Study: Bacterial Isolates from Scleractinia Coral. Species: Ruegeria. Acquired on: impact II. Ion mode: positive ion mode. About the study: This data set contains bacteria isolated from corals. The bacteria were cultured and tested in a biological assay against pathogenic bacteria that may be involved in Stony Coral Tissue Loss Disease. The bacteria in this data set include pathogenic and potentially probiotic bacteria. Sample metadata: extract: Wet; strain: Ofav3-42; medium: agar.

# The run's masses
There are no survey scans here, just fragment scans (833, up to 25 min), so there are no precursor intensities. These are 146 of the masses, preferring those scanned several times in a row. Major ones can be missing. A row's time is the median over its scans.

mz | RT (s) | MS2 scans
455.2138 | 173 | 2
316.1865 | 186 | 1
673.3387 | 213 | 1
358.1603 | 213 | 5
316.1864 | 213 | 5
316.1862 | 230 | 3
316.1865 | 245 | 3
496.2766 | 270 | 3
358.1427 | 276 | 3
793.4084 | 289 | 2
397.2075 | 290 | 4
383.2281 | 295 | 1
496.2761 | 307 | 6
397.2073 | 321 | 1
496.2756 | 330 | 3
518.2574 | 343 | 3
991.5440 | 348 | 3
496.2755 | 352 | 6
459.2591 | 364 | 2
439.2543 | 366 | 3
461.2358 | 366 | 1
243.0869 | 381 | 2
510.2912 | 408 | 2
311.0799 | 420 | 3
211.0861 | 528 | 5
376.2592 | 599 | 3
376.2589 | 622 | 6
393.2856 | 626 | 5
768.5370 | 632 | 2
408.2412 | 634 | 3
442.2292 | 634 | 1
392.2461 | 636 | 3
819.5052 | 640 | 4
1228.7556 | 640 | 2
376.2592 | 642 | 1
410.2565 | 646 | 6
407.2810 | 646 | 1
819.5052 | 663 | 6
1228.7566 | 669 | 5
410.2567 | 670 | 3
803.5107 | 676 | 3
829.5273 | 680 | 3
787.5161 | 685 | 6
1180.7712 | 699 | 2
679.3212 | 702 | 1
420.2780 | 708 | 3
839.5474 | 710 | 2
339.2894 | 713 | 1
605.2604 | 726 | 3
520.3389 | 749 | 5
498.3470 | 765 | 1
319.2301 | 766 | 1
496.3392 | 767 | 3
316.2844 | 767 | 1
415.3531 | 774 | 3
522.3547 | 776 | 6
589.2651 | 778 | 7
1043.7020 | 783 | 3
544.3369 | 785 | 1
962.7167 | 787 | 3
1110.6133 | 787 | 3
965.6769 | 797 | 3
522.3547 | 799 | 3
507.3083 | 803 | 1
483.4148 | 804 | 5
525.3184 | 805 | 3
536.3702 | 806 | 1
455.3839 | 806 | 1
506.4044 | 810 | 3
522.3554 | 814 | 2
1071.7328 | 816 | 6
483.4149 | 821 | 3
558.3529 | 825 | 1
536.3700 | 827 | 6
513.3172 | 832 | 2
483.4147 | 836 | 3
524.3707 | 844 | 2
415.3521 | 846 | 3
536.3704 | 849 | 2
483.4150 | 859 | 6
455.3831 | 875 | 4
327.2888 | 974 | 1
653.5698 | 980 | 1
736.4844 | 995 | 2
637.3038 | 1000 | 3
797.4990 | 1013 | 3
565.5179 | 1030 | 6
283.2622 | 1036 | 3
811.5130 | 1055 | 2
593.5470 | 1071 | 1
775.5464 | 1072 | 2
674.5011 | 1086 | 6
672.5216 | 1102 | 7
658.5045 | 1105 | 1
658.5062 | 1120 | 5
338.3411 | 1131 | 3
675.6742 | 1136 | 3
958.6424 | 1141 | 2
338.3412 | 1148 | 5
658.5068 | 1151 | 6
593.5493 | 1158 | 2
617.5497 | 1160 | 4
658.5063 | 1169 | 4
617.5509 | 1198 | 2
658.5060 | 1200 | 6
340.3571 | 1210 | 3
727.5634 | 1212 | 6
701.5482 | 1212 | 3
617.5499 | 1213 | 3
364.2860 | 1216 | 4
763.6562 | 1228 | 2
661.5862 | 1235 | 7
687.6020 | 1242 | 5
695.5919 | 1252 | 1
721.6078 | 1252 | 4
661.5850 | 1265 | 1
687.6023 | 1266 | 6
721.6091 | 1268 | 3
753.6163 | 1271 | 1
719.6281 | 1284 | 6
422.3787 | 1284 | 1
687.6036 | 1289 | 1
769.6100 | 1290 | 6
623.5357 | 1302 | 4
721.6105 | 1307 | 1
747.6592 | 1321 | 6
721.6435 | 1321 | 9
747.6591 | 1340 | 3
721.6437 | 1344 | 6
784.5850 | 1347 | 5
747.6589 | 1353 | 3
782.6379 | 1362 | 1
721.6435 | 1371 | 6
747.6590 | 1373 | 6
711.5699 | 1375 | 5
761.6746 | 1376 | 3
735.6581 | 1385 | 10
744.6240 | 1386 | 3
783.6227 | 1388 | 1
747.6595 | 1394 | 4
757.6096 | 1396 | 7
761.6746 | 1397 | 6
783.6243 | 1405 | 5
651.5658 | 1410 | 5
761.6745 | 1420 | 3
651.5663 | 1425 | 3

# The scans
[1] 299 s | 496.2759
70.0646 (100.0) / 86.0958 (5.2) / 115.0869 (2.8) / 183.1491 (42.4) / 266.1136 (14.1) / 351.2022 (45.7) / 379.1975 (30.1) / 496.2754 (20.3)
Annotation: C23H38N5O7+; most likely C23H37N5O7 as [M+H]+. No structure assigned. (p = 0.94). Class: Polypeptides.
Ranked candidates for C23H37N5O7 [M+H]+:
- CCC(C)C(NC(=O)C1CCCN1C(=O)CNC(=O)C1CCC(=O)N1)C(=O)NC(C(=O)O)C(C)C (in silico): 8%
- CC(C)CC(NC(=O)C1CCCN1C(=O)CNC(=O)C1CCC(=O)N1)C(=O)NC(C(=O)O)C(C)C (in silico): 6%
- none of these: 86%
Fragment ions:
- 70.0646 C4H8N+
- 86.0958 C5H12N+
- 183.1491 C10H19N2O+
- 266.1136 C12H16N3O4+
- 351.2022 C17H27N4O4+
- 379.1975 C18H27N4O5+
- 496.2754 C23H38N5O7+ (precursor)

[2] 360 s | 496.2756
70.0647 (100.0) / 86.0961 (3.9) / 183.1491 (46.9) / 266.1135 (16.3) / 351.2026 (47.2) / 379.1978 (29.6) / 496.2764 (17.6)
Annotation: C23H38N5O7+; most likely C23H37N5O7 as [M+H]+. No structure assigned. (p = 0.94).
Ranked candidates for C23H37N5O7 [M+H]+:
- CCC(C)C(NC(=O)C1CCCN1C(=O)CNC(=O)C1CCC(=O)N1)C(=O)NC(C(=O)O)C(C)C (in silico): 8%
- CC(C)CC(NC(=O)C1CCCN1C(=O)CNC(=O)C1CCC(=O)N1)C(=O)NC(C(=O)O)C(C)C (in silico): 6%
- none of these: 86%
Fragment ions:
- 70.0647 C4H8N+
- 183.1491 C10H19N2O+
- 266.1135 C12H16N3O4+
- 351.2026 C17H27N4O4+
- 379.1978 C18H27N4O5+
- 496.2764 C23H38N5O7+ (precursor)

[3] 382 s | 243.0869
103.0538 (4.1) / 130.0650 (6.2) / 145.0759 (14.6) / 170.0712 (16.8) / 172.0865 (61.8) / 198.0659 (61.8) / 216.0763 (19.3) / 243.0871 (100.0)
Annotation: Level 2: lumichrome | C12H10N4O2 | [M+H]+ | c1(C)cc2nc3nc(O)nc(O)c3nc2cc1C Regioisomers cannot be ruled out by MS2.
Fragment ions:
- 103.0538 C8H7+
- 130.0650 C9H8N+
- 145.0759 C9H9N2+ (C3H2N2O2 lost)
- 170.0712 C10H8N3+ (C2H3NO2 lost)
- 172.0865 C10H10N3+ (C2HNO2 lost)
- 198.0659 C11H8N3O+ (CH3NO lost)
- 216.0763 C11H10N3O2+ (HCN lost)
- 243.0871 C12H11N4O2+ (precursor)

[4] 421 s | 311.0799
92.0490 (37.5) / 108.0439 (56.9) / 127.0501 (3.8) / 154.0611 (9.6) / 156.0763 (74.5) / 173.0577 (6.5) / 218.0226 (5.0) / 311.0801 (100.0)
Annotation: Level 2: Sulfadimethoxine | C12H14N4O4S | [M+H]+ | COc1cc(NS(=O)(=O)c2ccc(N)cc2)nc(OC)n1.
Fragment ions:
- 92.0490 C6H6N+ (*c1ccc(N)cc1)
- 108.0439 C6H6NO+
- 127.0501 C5H7N2O2+
- 154.0611 C6H8N3O2+ (*Nc1cc(OC)nc(OC)n1)
- 156.0763 C6H10N3O2+ (*Nc1cc(OC)nc(OC)n1)
- 218.0226 C6H8N3O4S+ (*S(=O)(=O)Nc1cc(OC)nc(OC)n1)
- 311.0801 C12H15N4O4S+ (precursor)

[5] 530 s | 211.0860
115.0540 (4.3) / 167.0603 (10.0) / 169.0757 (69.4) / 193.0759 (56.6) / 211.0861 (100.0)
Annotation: [M+H]+ of C13H10N2O, probably 1-acetyl beta carboline, CC(=O)c1nccc2c1[nH]c1ccccc12. (p = 0.74).
Ranked candidates for C13H10N2O [M+H]+:
- 1-acetyl beta carboline, CC(=O)c1nccc2c1[nH]c1ccccc12: 74%
- 1-(3H-benzo[e]benzimidazol-2-yl)ethanone, CC(=O)c1nc2c(ccc3ccccc32)[nH]1: 5%
- none of these: 21%
Fragment ions:
- 115.0540 C9H7+ (C4H4N2O lost)
- 167.0603 C11H7N2+ (C2H4O lost)
- 169.0757 C11H9N2+ (C2H2O lost)
- 193.0759 C13H9N2+ (H2O lost)
- 211.0861 C13H11N2O+ (precursor)

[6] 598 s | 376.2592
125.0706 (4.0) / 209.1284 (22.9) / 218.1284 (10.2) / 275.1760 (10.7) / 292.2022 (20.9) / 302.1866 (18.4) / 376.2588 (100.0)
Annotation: [M+H]+ of C21H33N3O3; best candidate, uncertain: CC(C)(C)C(=O)Nc1cc(NC(=O)C(C)(C)C)cc(NC(=O)C(C)(C)C)c1. (p = 0.68).
Ranked candidates for C21H33N3O3 [M+H]+:
- CC(C)(C)C(=O)Nc1cc(NC(=O)C(C)(C)C)cc(NC(=O)C(C)(C)C)c1: 68%
- none of these: 32%
Fragment ions:
- 125.0706 C6H9N2O+
- 209.1284 C11H17N2O2+
- 218.1284 C12H16N3O+
- 275.1760 C16H23N2O2+
- 292.2022 C16H26N3O2+ (C5H8O lost)
- 302.1866 C17H24N3O2+ (C4H10O lost)
- 376.2588 C21H34N3O3+ (precursor)

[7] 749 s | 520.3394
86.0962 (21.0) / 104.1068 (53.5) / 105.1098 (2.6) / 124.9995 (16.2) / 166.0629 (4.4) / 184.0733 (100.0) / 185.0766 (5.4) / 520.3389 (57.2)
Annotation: Lipid: LPC 18:2 (C26H50NO7P, [M+H]+). The chain is known only by its carbons and double bonds.
Fragment ions:
- 86.0962 C5H12N+
- 104.1068 C5H14NO+
- 124.9995 C2H6O4P+
- 166.0629 C5H13NO3P+
- 184.0733 C5H15NO4P+
- 520.3389 C26H51NO7P+ (precursor)

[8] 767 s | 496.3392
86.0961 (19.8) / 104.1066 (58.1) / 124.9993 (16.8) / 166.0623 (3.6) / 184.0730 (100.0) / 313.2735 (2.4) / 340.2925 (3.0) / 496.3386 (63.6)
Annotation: Level 3: LPC 16:0 | C24H50NO7P | [M+H]+. The spectrum gives chain length, not branching or attachment site.
Fragment ions:
- 86.0961 C5H12N+
- 104.1066 C5H14NO+
- 124.9993 C2H6O4P+
- 184.0730 C5H15NO4P+
- 496.3386 C24H51NO7P+ (precursor)

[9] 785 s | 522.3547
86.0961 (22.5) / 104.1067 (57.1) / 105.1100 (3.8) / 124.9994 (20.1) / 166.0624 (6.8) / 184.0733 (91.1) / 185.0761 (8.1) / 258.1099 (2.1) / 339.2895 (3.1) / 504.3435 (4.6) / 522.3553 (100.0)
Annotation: lysophosphatidylcholine; LPC 18:1; C26H52NO7P; [M+H]+.
Fragment ions:
- 86.0961 C5H12N+
- 104.1067 C5H14NO+
- 124.9994 C2H6O4P+
- 166.0624 C5H13NO3P+
- 184.0733 C5H15NO4P+
- 504.3435 C26H51NO6P+ (H2O lost)
- 522.3553 C26H53NO7P+ (precursor)

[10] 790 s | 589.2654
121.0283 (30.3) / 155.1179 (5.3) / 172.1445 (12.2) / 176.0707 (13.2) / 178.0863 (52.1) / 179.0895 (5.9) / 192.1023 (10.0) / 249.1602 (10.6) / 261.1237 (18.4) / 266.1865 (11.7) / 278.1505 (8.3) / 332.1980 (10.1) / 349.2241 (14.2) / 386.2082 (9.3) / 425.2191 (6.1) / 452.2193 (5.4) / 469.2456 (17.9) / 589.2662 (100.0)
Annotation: C32H37N4O7+; most likely C32H36N4O7 as [M+H]+. No structure assigned. (p = 0.86).
Ranked candidates for C32H36N4O7 [M+H]+:
- CC1OC(c2ccccc2O)=NC1C(=O)N(CCCCNC(=O)c1ccccc1O)CCCNC(=O)c1ccccc1O (in silico): 22%
- none of these: 78%
Fragment ions:
- 121.0283 C7H5O2+
- 155.1179 C8H15N2O+
- 172.1445 C8H18N3O+
- 176.0707 C10H10NO2+
- 178.0863 C10H12NO2+
- 192.1023 C11H14NO2+
- 249.1602 C14H21N2O2+
- 261.1237 C14H17N2O3+
- 266.1865 C14H24N3O2+
- 278.1505 C14H20N3O3+
- 386.2082 C21H28N3O4+
- 425.2191 C23H29N4O4+
- 589.2662 C32H37N4O7+ (precursor)

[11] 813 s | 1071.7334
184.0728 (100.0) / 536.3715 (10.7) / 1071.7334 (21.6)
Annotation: Likely the lipid LPC 19:1 (C27H54NO7P, [2M+H]+). This ion alone may not settle the call. (p = 0.90).
Fragment ions:
- 184.0728 C5H15NO4P+
- 1071.7334 C54H109N2O14P2+ (precursor)

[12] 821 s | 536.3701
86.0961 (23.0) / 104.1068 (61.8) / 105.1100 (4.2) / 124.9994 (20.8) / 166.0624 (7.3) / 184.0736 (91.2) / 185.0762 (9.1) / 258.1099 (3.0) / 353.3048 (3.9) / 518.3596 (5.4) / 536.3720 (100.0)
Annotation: Fragments are those of a lysophosphatidylcholine. Mass fits LPC 19:1, C27H54NO7P, as [M+H]+. Double-bond position and branching are not determined.
Fragment ions:
- 86.0961 C5H12N+
- 104.1068 C5H14NO+
- 124.9994 C2H6O4P+
- 166.0624 C5H13NO3P+
- 184.0736 C5H15NO4P+
- 353.3048 C22H41O3+
- 518.3596 C27H53NO6P+ (H2O lost)
- 536.3720 C27H55NO7P+ (precursor)

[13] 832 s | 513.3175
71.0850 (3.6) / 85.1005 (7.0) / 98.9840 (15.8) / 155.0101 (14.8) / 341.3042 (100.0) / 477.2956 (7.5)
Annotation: A weak lead: LPG 18:0, C24H49O9P, [M+H]+. (p = 0.69).
Fragment ions:
- 85.1005 C6H13+
- 98.9840 H4O4P+
- 155.0101 C3H8O5P+
- 341.3042 C21H41O3+
- 477.2956 C24H46O7P+ (2 H2O lost)

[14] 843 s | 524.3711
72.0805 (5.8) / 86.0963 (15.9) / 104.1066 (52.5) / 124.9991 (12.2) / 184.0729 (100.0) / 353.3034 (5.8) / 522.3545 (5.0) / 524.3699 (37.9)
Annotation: lysophosphatidylcholine; LPC 18:0; C26H54NO7P; [M+H]+. Branching and the place of the chain on the backbone are not determined.
Fragment ions:
- 72.0805 C4H10N+
- 86.0963 C5H12N+
- 104.1066 C5H14NO+
- 124.9991 C2H6O4P+
- 184.0729 C5H15NO4P+
- 353.3034 C22H41O3+
- 524.3699 C26H55NO7P+ (precursor)

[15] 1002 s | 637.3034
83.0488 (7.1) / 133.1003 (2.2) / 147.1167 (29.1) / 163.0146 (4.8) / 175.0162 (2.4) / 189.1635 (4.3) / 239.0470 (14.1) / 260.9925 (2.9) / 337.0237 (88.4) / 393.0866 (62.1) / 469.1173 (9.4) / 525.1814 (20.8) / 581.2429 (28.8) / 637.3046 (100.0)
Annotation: [M+H]+ of C33H50O8P2; best candidate, uncertain: CC(C)(C)c1ccc(OP2(=O)OCC3(CO2)COP(=O)(Oc2ccc(C(C)(C)C)cc2C(C)(C)C)OC3)c(C(C)(C)C)c1. (p = 0.63).
Ranked candidates for C33H50O8P2 [M+H]+:
- CC(C)(C)c1ccc(OP2(=O)OCC3(CO2)COP(=O)(Oc2ccc(C(C)(C)C)cc2C(C)(C)C)OC3)c(C(C)(C)C)c1: 63%
- none of these: 37%
Fragment ions:
- 83.0488 C5H7O+
- 147.1167 C11H15+
- 163.0146 C5H8O4P+
- 189.1635 C14H21+
- 239.0470 C11H12O4P+
- 393.0866 C15H23O8P2+
- 469.1173 C21H27O8P2+
- 525.1814 C25H35O8P2+
- 581.2429 C29H43O8P2+ (C4H8 lost)
- 637.3046 C33H51O8P2+ (precursor)

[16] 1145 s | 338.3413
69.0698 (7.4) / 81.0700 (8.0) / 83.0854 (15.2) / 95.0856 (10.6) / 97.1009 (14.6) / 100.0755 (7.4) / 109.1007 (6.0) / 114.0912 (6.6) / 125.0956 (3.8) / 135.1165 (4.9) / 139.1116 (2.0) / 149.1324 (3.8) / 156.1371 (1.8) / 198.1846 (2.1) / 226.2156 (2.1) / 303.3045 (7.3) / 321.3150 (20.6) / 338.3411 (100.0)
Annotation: C22H43NO, [M+H]+: FA 22:1 amide or an isomer (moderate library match).
Fragment ions:
- 69.0698 C5H9+
- 81.0700 C6H9+
- 83.0854 C6H11+
- 95.0856 C7H11+
- 97.1009 C7H13+
- 100.0755 C5H10NO+
- 109.1007 C8H13+
- 114.0912 C6H12NO+
- 135.1165 C10H15+
- 149.1324 C11H17+
- 303.3045 C22H39+ (H2O + NH3 lost)
- 321.3150 C22H41O+ (NH3 lost)
- 338.3411 C22H44NO+ (precursor)

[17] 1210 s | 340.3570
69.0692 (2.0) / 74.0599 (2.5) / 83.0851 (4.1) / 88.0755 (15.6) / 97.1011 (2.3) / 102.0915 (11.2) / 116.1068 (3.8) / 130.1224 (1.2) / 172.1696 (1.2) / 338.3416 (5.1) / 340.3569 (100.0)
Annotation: [M+H]+ of C22H45NO; a weak lead is Docosanamide, CCCCCCCCCCCCCCCCCCCCCC(N)=O or something close to it. (p = 0.68). Class: Fatty Acyls.
Fragment ions:
- 69.0692 C5H9+
- 74.0599 C3H8NO+
- 83.0851 C6H11+
- 88.0755 C4H10NO+
- 97.1011 C7H13+
- 102.0915 C5H12NO+
- 116.1068 C6H14NO+
- 130.1224 C7H16NO+
- 172.1696 C10H22NO+
- 340.3569 C22H46NO+ (precursor)

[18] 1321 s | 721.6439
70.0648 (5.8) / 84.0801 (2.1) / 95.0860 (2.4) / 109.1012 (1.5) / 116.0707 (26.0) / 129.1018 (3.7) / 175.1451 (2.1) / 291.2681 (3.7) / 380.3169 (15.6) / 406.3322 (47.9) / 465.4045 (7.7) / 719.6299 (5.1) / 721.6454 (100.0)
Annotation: C44H85N2O5+; most likely C44H84N2O5 as [M+H]+. No structure assigned. (p = 0.89). Class: Carboxylic acids and derivatives. A better scan would help confirm this.
Ranked candidates for C44H84N2O5 [M+H]+:
- CCCCCCCCCC=CCCCCCCCC(=O)OC(CCCCCCCCCCC)CCCCCCCC(=O)NC(CCCN)C(=O)O: 19%
- CCCCCCCCCCC=CCCCC(CCCCCCCC(=O)NC(CCCN)C(=O)O)OC(=O)CCCCCCCCCCCCCC: 8%
- CCCCCCCCC=CCCCC(CCCCCCCC(=O)NC(CCCN)C(=O)O)OC(=O)CCCCCCCCCCCCCCCC: 7%
- CCCCCCCCCCC=CCCCCCC(CCCCCCCC(=O)NC(CCCN)C(=O)O)OC(=O)CCCCCCCCCCCC: 6%
- CCCCCCCCCC=CCCCCCCCCCC(=O)OC(CCCCCCCCC)CCCCCCCC(=O)NC(CCCN)C(=O)O: 5%
- none of these: 55%
Fragment ions:
- 70.0648 C4H8N+
- 84.0801 C5H10N+
- 95.0860 C7H11+
- 116.0707 C5H10NO2+
- 129.1018 C6H13N2O+
- 175.1451 C8H19N2O2+
- 291.2681 C20H35O+
- 380.3169 C23H42NO3+
- 406.3322 C25H44NO3+
- 465.4045 C28H53N2O3+
- 721.6454 C44H85N2O5+ (precursor)

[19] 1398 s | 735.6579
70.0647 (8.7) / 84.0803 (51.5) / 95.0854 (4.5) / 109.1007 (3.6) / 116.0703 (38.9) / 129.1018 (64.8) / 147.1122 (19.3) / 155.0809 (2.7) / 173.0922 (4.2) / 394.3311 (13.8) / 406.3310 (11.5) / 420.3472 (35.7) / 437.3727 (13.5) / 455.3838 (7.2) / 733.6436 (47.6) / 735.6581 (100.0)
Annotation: C45H87N2O5+; most likely C45H86N2O5 as [M+H]+. No structure assigned. (p = 0.93).
Ranked candidates for C45H86N2O5 [M+H]+:
- CCCCCCCCCC=CC(CCCCCCCCC(=O)NC(CCCN)C(=O)O)OC(=O)CCCCCCCCCCCCCCCCCC: 15%
- none of these: 85%
Fragment ions:
- 70.0647 C4H8N+
- 84.0803 C5H10N+
- 95.0854 C7H11+
- 109.1007 C8H13+
- 116.0703 C5H10NO2+
- 129.1018 C6H13N2O+
- 147.1122 C6H15N2O2+
- 155.0809 C7H11N2O2+
- 173.0922 C7H13N2O3+
- 394.3311 C24H44NO3+
- 406.3310 C25H44NO3+
- 420.3472 C26H46NO3+
- 437.3727 C26H49N2O3+
- 455.3838 C26H51N2O4+
- 735.6581 C45H87N2O5+ (precursor)

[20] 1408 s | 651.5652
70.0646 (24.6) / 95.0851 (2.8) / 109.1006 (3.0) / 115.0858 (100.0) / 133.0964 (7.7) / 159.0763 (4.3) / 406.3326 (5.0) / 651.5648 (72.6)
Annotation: [M+H]+ of C39H74N2O5; a weak lead is CCCCCCCCC=CCCCCCCCCCCCC(=O)OC(CCCCC)CCCCCC(=O)NC(CCCN)C(=O)O or something close to it. (p = 0.53).
Fragment ions:
- 70.0646 C4H8N+
- 115.0858 C5H11N2O+
- 133.0964 C5H13N2O2+
- 159.0763 C6H11N2O3+
- 406.3326 C25H44NO3+
- 651.5648 C39H75N2O5+ (precursor)

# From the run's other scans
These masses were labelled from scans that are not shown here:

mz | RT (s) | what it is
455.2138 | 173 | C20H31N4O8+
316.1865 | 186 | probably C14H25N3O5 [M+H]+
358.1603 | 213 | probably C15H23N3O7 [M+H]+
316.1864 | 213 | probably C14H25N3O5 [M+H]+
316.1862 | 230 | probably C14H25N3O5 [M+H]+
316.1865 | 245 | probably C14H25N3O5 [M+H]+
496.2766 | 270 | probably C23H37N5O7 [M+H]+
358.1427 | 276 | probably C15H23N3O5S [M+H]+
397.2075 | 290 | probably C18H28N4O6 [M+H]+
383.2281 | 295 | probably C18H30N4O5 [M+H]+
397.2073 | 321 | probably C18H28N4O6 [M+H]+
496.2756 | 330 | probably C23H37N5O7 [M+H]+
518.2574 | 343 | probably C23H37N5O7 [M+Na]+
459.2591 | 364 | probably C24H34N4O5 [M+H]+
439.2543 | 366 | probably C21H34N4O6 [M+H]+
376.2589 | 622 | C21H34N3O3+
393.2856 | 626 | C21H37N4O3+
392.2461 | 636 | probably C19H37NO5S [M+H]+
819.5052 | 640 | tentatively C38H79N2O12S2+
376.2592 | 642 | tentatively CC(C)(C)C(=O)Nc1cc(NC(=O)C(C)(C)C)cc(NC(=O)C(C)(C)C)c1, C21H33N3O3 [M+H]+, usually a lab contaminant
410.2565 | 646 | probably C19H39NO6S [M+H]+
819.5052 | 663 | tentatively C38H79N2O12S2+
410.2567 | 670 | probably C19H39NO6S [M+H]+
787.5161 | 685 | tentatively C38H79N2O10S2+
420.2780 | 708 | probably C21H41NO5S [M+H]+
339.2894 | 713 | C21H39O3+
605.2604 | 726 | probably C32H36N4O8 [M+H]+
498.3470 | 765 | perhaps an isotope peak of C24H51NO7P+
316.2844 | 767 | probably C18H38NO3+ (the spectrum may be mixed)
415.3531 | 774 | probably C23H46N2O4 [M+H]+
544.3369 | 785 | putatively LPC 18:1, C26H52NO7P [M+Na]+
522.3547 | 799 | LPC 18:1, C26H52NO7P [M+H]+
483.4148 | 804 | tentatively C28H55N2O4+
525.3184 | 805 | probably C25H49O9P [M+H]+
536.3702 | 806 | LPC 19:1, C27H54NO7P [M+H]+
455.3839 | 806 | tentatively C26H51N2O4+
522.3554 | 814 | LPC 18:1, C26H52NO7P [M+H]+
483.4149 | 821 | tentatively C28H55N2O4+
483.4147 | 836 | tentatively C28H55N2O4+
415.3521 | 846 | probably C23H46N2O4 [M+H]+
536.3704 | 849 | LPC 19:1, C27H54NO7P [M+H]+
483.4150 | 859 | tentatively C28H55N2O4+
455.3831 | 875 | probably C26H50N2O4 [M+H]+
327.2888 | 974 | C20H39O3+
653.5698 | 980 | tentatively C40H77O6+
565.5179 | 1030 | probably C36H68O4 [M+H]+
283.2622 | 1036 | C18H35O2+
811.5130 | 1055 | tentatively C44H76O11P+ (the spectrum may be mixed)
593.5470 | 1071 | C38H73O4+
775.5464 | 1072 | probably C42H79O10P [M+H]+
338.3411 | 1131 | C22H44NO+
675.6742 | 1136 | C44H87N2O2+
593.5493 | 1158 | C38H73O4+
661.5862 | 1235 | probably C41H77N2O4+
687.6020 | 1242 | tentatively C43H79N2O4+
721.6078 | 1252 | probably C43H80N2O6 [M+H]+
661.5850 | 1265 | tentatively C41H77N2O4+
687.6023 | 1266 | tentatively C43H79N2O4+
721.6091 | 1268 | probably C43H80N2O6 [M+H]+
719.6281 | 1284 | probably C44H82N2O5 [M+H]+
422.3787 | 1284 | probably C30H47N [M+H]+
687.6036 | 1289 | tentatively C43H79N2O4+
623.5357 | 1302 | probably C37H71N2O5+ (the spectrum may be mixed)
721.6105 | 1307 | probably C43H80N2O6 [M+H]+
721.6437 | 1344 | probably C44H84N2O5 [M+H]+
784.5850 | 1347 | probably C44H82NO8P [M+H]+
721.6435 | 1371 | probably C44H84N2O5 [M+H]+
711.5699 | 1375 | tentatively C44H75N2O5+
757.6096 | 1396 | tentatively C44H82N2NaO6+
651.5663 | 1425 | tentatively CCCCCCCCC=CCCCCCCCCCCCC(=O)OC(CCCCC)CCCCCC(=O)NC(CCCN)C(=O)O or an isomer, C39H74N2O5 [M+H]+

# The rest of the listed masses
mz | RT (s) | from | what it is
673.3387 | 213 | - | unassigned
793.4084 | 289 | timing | probably [2M+H]+ of the molecule that gives 397.2075 (C18H28N4O6)
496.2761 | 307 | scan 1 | probably C23H37N5O7 [M+H]+
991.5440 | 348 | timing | probably [2M+H]+ of the molecule that gives 496.2755 (C23H37N5O7)
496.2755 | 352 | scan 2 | probably C23H37N5O7 [M+H]+
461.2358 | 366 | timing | probably [M+Na]+ of the molecule that gives 439.2543 (C21H34N4O6)
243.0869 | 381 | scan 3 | putatively lumichrome, C12H10N4O2 [M+H]+
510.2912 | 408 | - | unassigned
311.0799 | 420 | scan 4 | putatively Sulfadimethoxine, C12H14N4O4S [M+H]+, often an added standard
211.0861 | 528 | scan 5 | likely 1-acetyl beta carboline, C13H10N2O [M+H]+
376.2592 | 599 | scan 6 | tentatively CC(C)(C)C(=O)Nc1cc(NC(=O)C(C)(C)C)cc(NC(=O)C(C)(C)C)c1, C21H33N3O3 [M+H]+, usually a lab contaminant
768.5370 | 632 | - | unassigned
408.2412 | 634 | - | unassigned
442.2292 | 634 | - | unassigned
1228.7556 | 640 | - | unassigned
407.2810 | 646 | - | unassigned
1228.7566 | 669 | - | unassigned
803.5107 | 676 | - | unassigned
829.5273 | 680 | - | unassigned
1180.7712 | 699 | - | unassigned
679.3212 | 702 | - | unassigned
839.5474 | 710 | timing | probably [2M+H]+ of the molecule that gives 420.2780 (C21H41NO5S)
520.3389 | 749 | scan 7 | LPC 18:2, C26H50NO7P [M+H]+
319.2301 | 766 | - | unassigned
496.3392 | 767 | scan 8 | LPC 16:0, C24H50NO7P [M+H]+
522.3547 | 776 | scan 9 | LPC 18:1, C26H52NO7P [M+H]+
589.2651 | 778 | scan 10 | probably C32H36N4O7 [M+H]+
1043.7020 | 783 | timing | probably [2M+H]+ of the molecule that gives 544.3369 (putatively LPC 18:1)
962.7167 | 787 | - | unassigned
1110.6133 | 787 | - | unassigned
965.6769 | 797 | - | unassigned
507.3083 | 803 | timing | probably [M+H-H2O]+ of the molecule that gives 525.3184 (C25H49O9P)
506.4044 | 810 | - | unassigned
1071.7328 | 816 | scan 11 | likely LPC 19:1, C27H54NO7P [2M+H]+
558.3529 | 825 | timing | probably [M+Na]+ of the molecule that gives 536.3700 (LPC 19:1)
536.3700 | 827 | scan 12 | LPC 19:1, C27H54NO7P [M+H]+
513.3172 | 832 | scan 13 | tentatively LPG 18:0, C24H49O9P [M+H]+
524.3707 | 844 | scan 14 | LPC 18:0, C26H54NO7P [M+H]+
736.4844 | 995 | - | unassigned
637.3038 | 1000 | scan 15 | tentatively CC(C)(C)c1ccc(OP2(=O)OCC3(CO2)COP(=O)(Oc2ccc(C(C)(C)C)cc2C(C)(C)C)OC3)c(C(C)(C)C)c1, C33H50O8P2 [M+H]+, usually a lab contaminant
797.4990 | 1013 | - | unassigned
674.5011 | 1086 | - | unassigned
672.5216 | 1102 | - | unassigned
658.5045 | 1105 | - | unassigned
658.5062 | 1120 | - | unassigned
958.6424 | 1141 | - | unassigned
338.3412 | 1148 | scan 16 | tentatively FA 22:1 amide or an isomer, C22H43NO [M+H]+, usually a lab contaminant
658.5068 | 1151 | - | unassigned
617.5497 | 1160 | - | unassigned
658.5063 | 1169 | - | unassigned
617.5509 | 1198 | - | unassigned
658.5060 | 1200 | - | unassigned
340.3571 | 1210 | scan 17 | tentatively Docosanamide or an isomer, C22H45NO [M+H]+, usually a lab contaminant
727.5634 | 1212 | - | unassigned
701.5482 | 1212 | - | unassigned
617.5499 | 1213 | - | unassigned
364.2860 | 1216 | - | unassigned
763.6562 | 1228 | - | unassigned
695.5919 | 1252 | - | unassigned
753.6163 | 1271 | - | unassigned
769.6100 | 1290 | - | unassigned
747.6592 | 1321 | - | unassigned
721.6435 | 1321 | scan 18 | probably C44H84N2O5 [M+H]+
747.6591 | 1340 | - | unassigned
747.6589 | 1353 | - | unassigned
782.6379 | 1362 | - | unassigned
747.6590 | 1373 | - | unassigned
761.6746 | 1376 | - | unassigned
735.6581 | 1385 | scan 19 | probably C45H86N2O5 [M+H]+
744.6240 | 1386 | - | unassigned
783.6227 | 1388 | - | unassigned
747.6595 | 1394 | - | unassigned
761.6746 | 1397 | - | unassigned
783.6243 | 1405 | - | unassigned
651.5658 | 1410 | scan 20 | tentatively CCCCCCCCC=CCCCCCCCCCCCC(=O)OC(CCCCC)CCCCCC(=O)NC(CCCN)C(=O)O or an isomer, C39H74N2O5 [M+H]+
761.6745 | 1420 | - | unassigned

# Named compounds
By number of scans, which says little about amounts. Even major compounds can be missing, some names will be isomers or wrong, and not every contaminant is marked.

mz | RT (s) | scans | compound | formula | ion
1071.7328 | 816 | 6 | likely LPC 19:1 | C27H54NO7P | [2M+H]+
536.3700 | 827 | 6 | LPC 19:1 | C27H54NO7P | [M+H]+
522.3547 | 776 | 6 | LPC 18:1 | C26H52NO7P | [M+H]+
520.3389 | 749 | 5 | LPC 18:2 | C26H50NO7P | [M+H]+
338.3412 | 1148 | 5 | tentatively FA 22:1 amide or an isomer, usually a lab contaminant | C22H43NO | [M+H]+
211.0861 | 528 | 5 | likely 1-acetyl beta carboline | C13H10N2O | [M+H]+
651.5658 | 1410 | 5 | tentatively CCCCCCCCC=CCCCCCCCCCCCC(=O)OC(CCCCC)CCCCCC(=O)NC(CCCN)C(=O)O or an isomer | C39H74N2O5 | [M+H]+
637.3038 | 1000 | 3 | tentatively CC(C)(C)c1ccc(OP2(=O)OCC3(CO2)COP(=O)(Oc2ccc(C(C)(C)C)cc2C(C)(C)C)OC3)c(C(C)(C)C)c1, usually a lab contaminant | C33H50O8P2 | [M+H]+
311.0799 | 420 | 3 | putatively Sulfadimethoxine, often an added standard | C12H14N4O4S | [M+H]+
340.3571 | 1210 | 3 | tentatively Docosanamide or an isomer, usually a lab contaminant | C22H45NO | [M+H]+
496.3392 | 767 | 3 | LPC 16:0 | C24H50NO7P | [M+H]+
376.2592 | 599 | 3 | tentatively CC(C)(C)C(=O)Nc1cc(NC(=O)C(C)(C)C)cc(NC(=O)C(C)(C)C)c1, usually a lab contaminant | C21H33N3O3 | [M+H]+
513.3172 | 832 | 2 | tentatively LPG 18:0 | C24H49O9P | [M+H]+
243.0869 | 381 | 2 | putatively lumichrome | C12H10N4O2 | [M+H]+
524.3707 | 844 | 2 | LPC 18:0 | C26H54NO7P | [M+H]+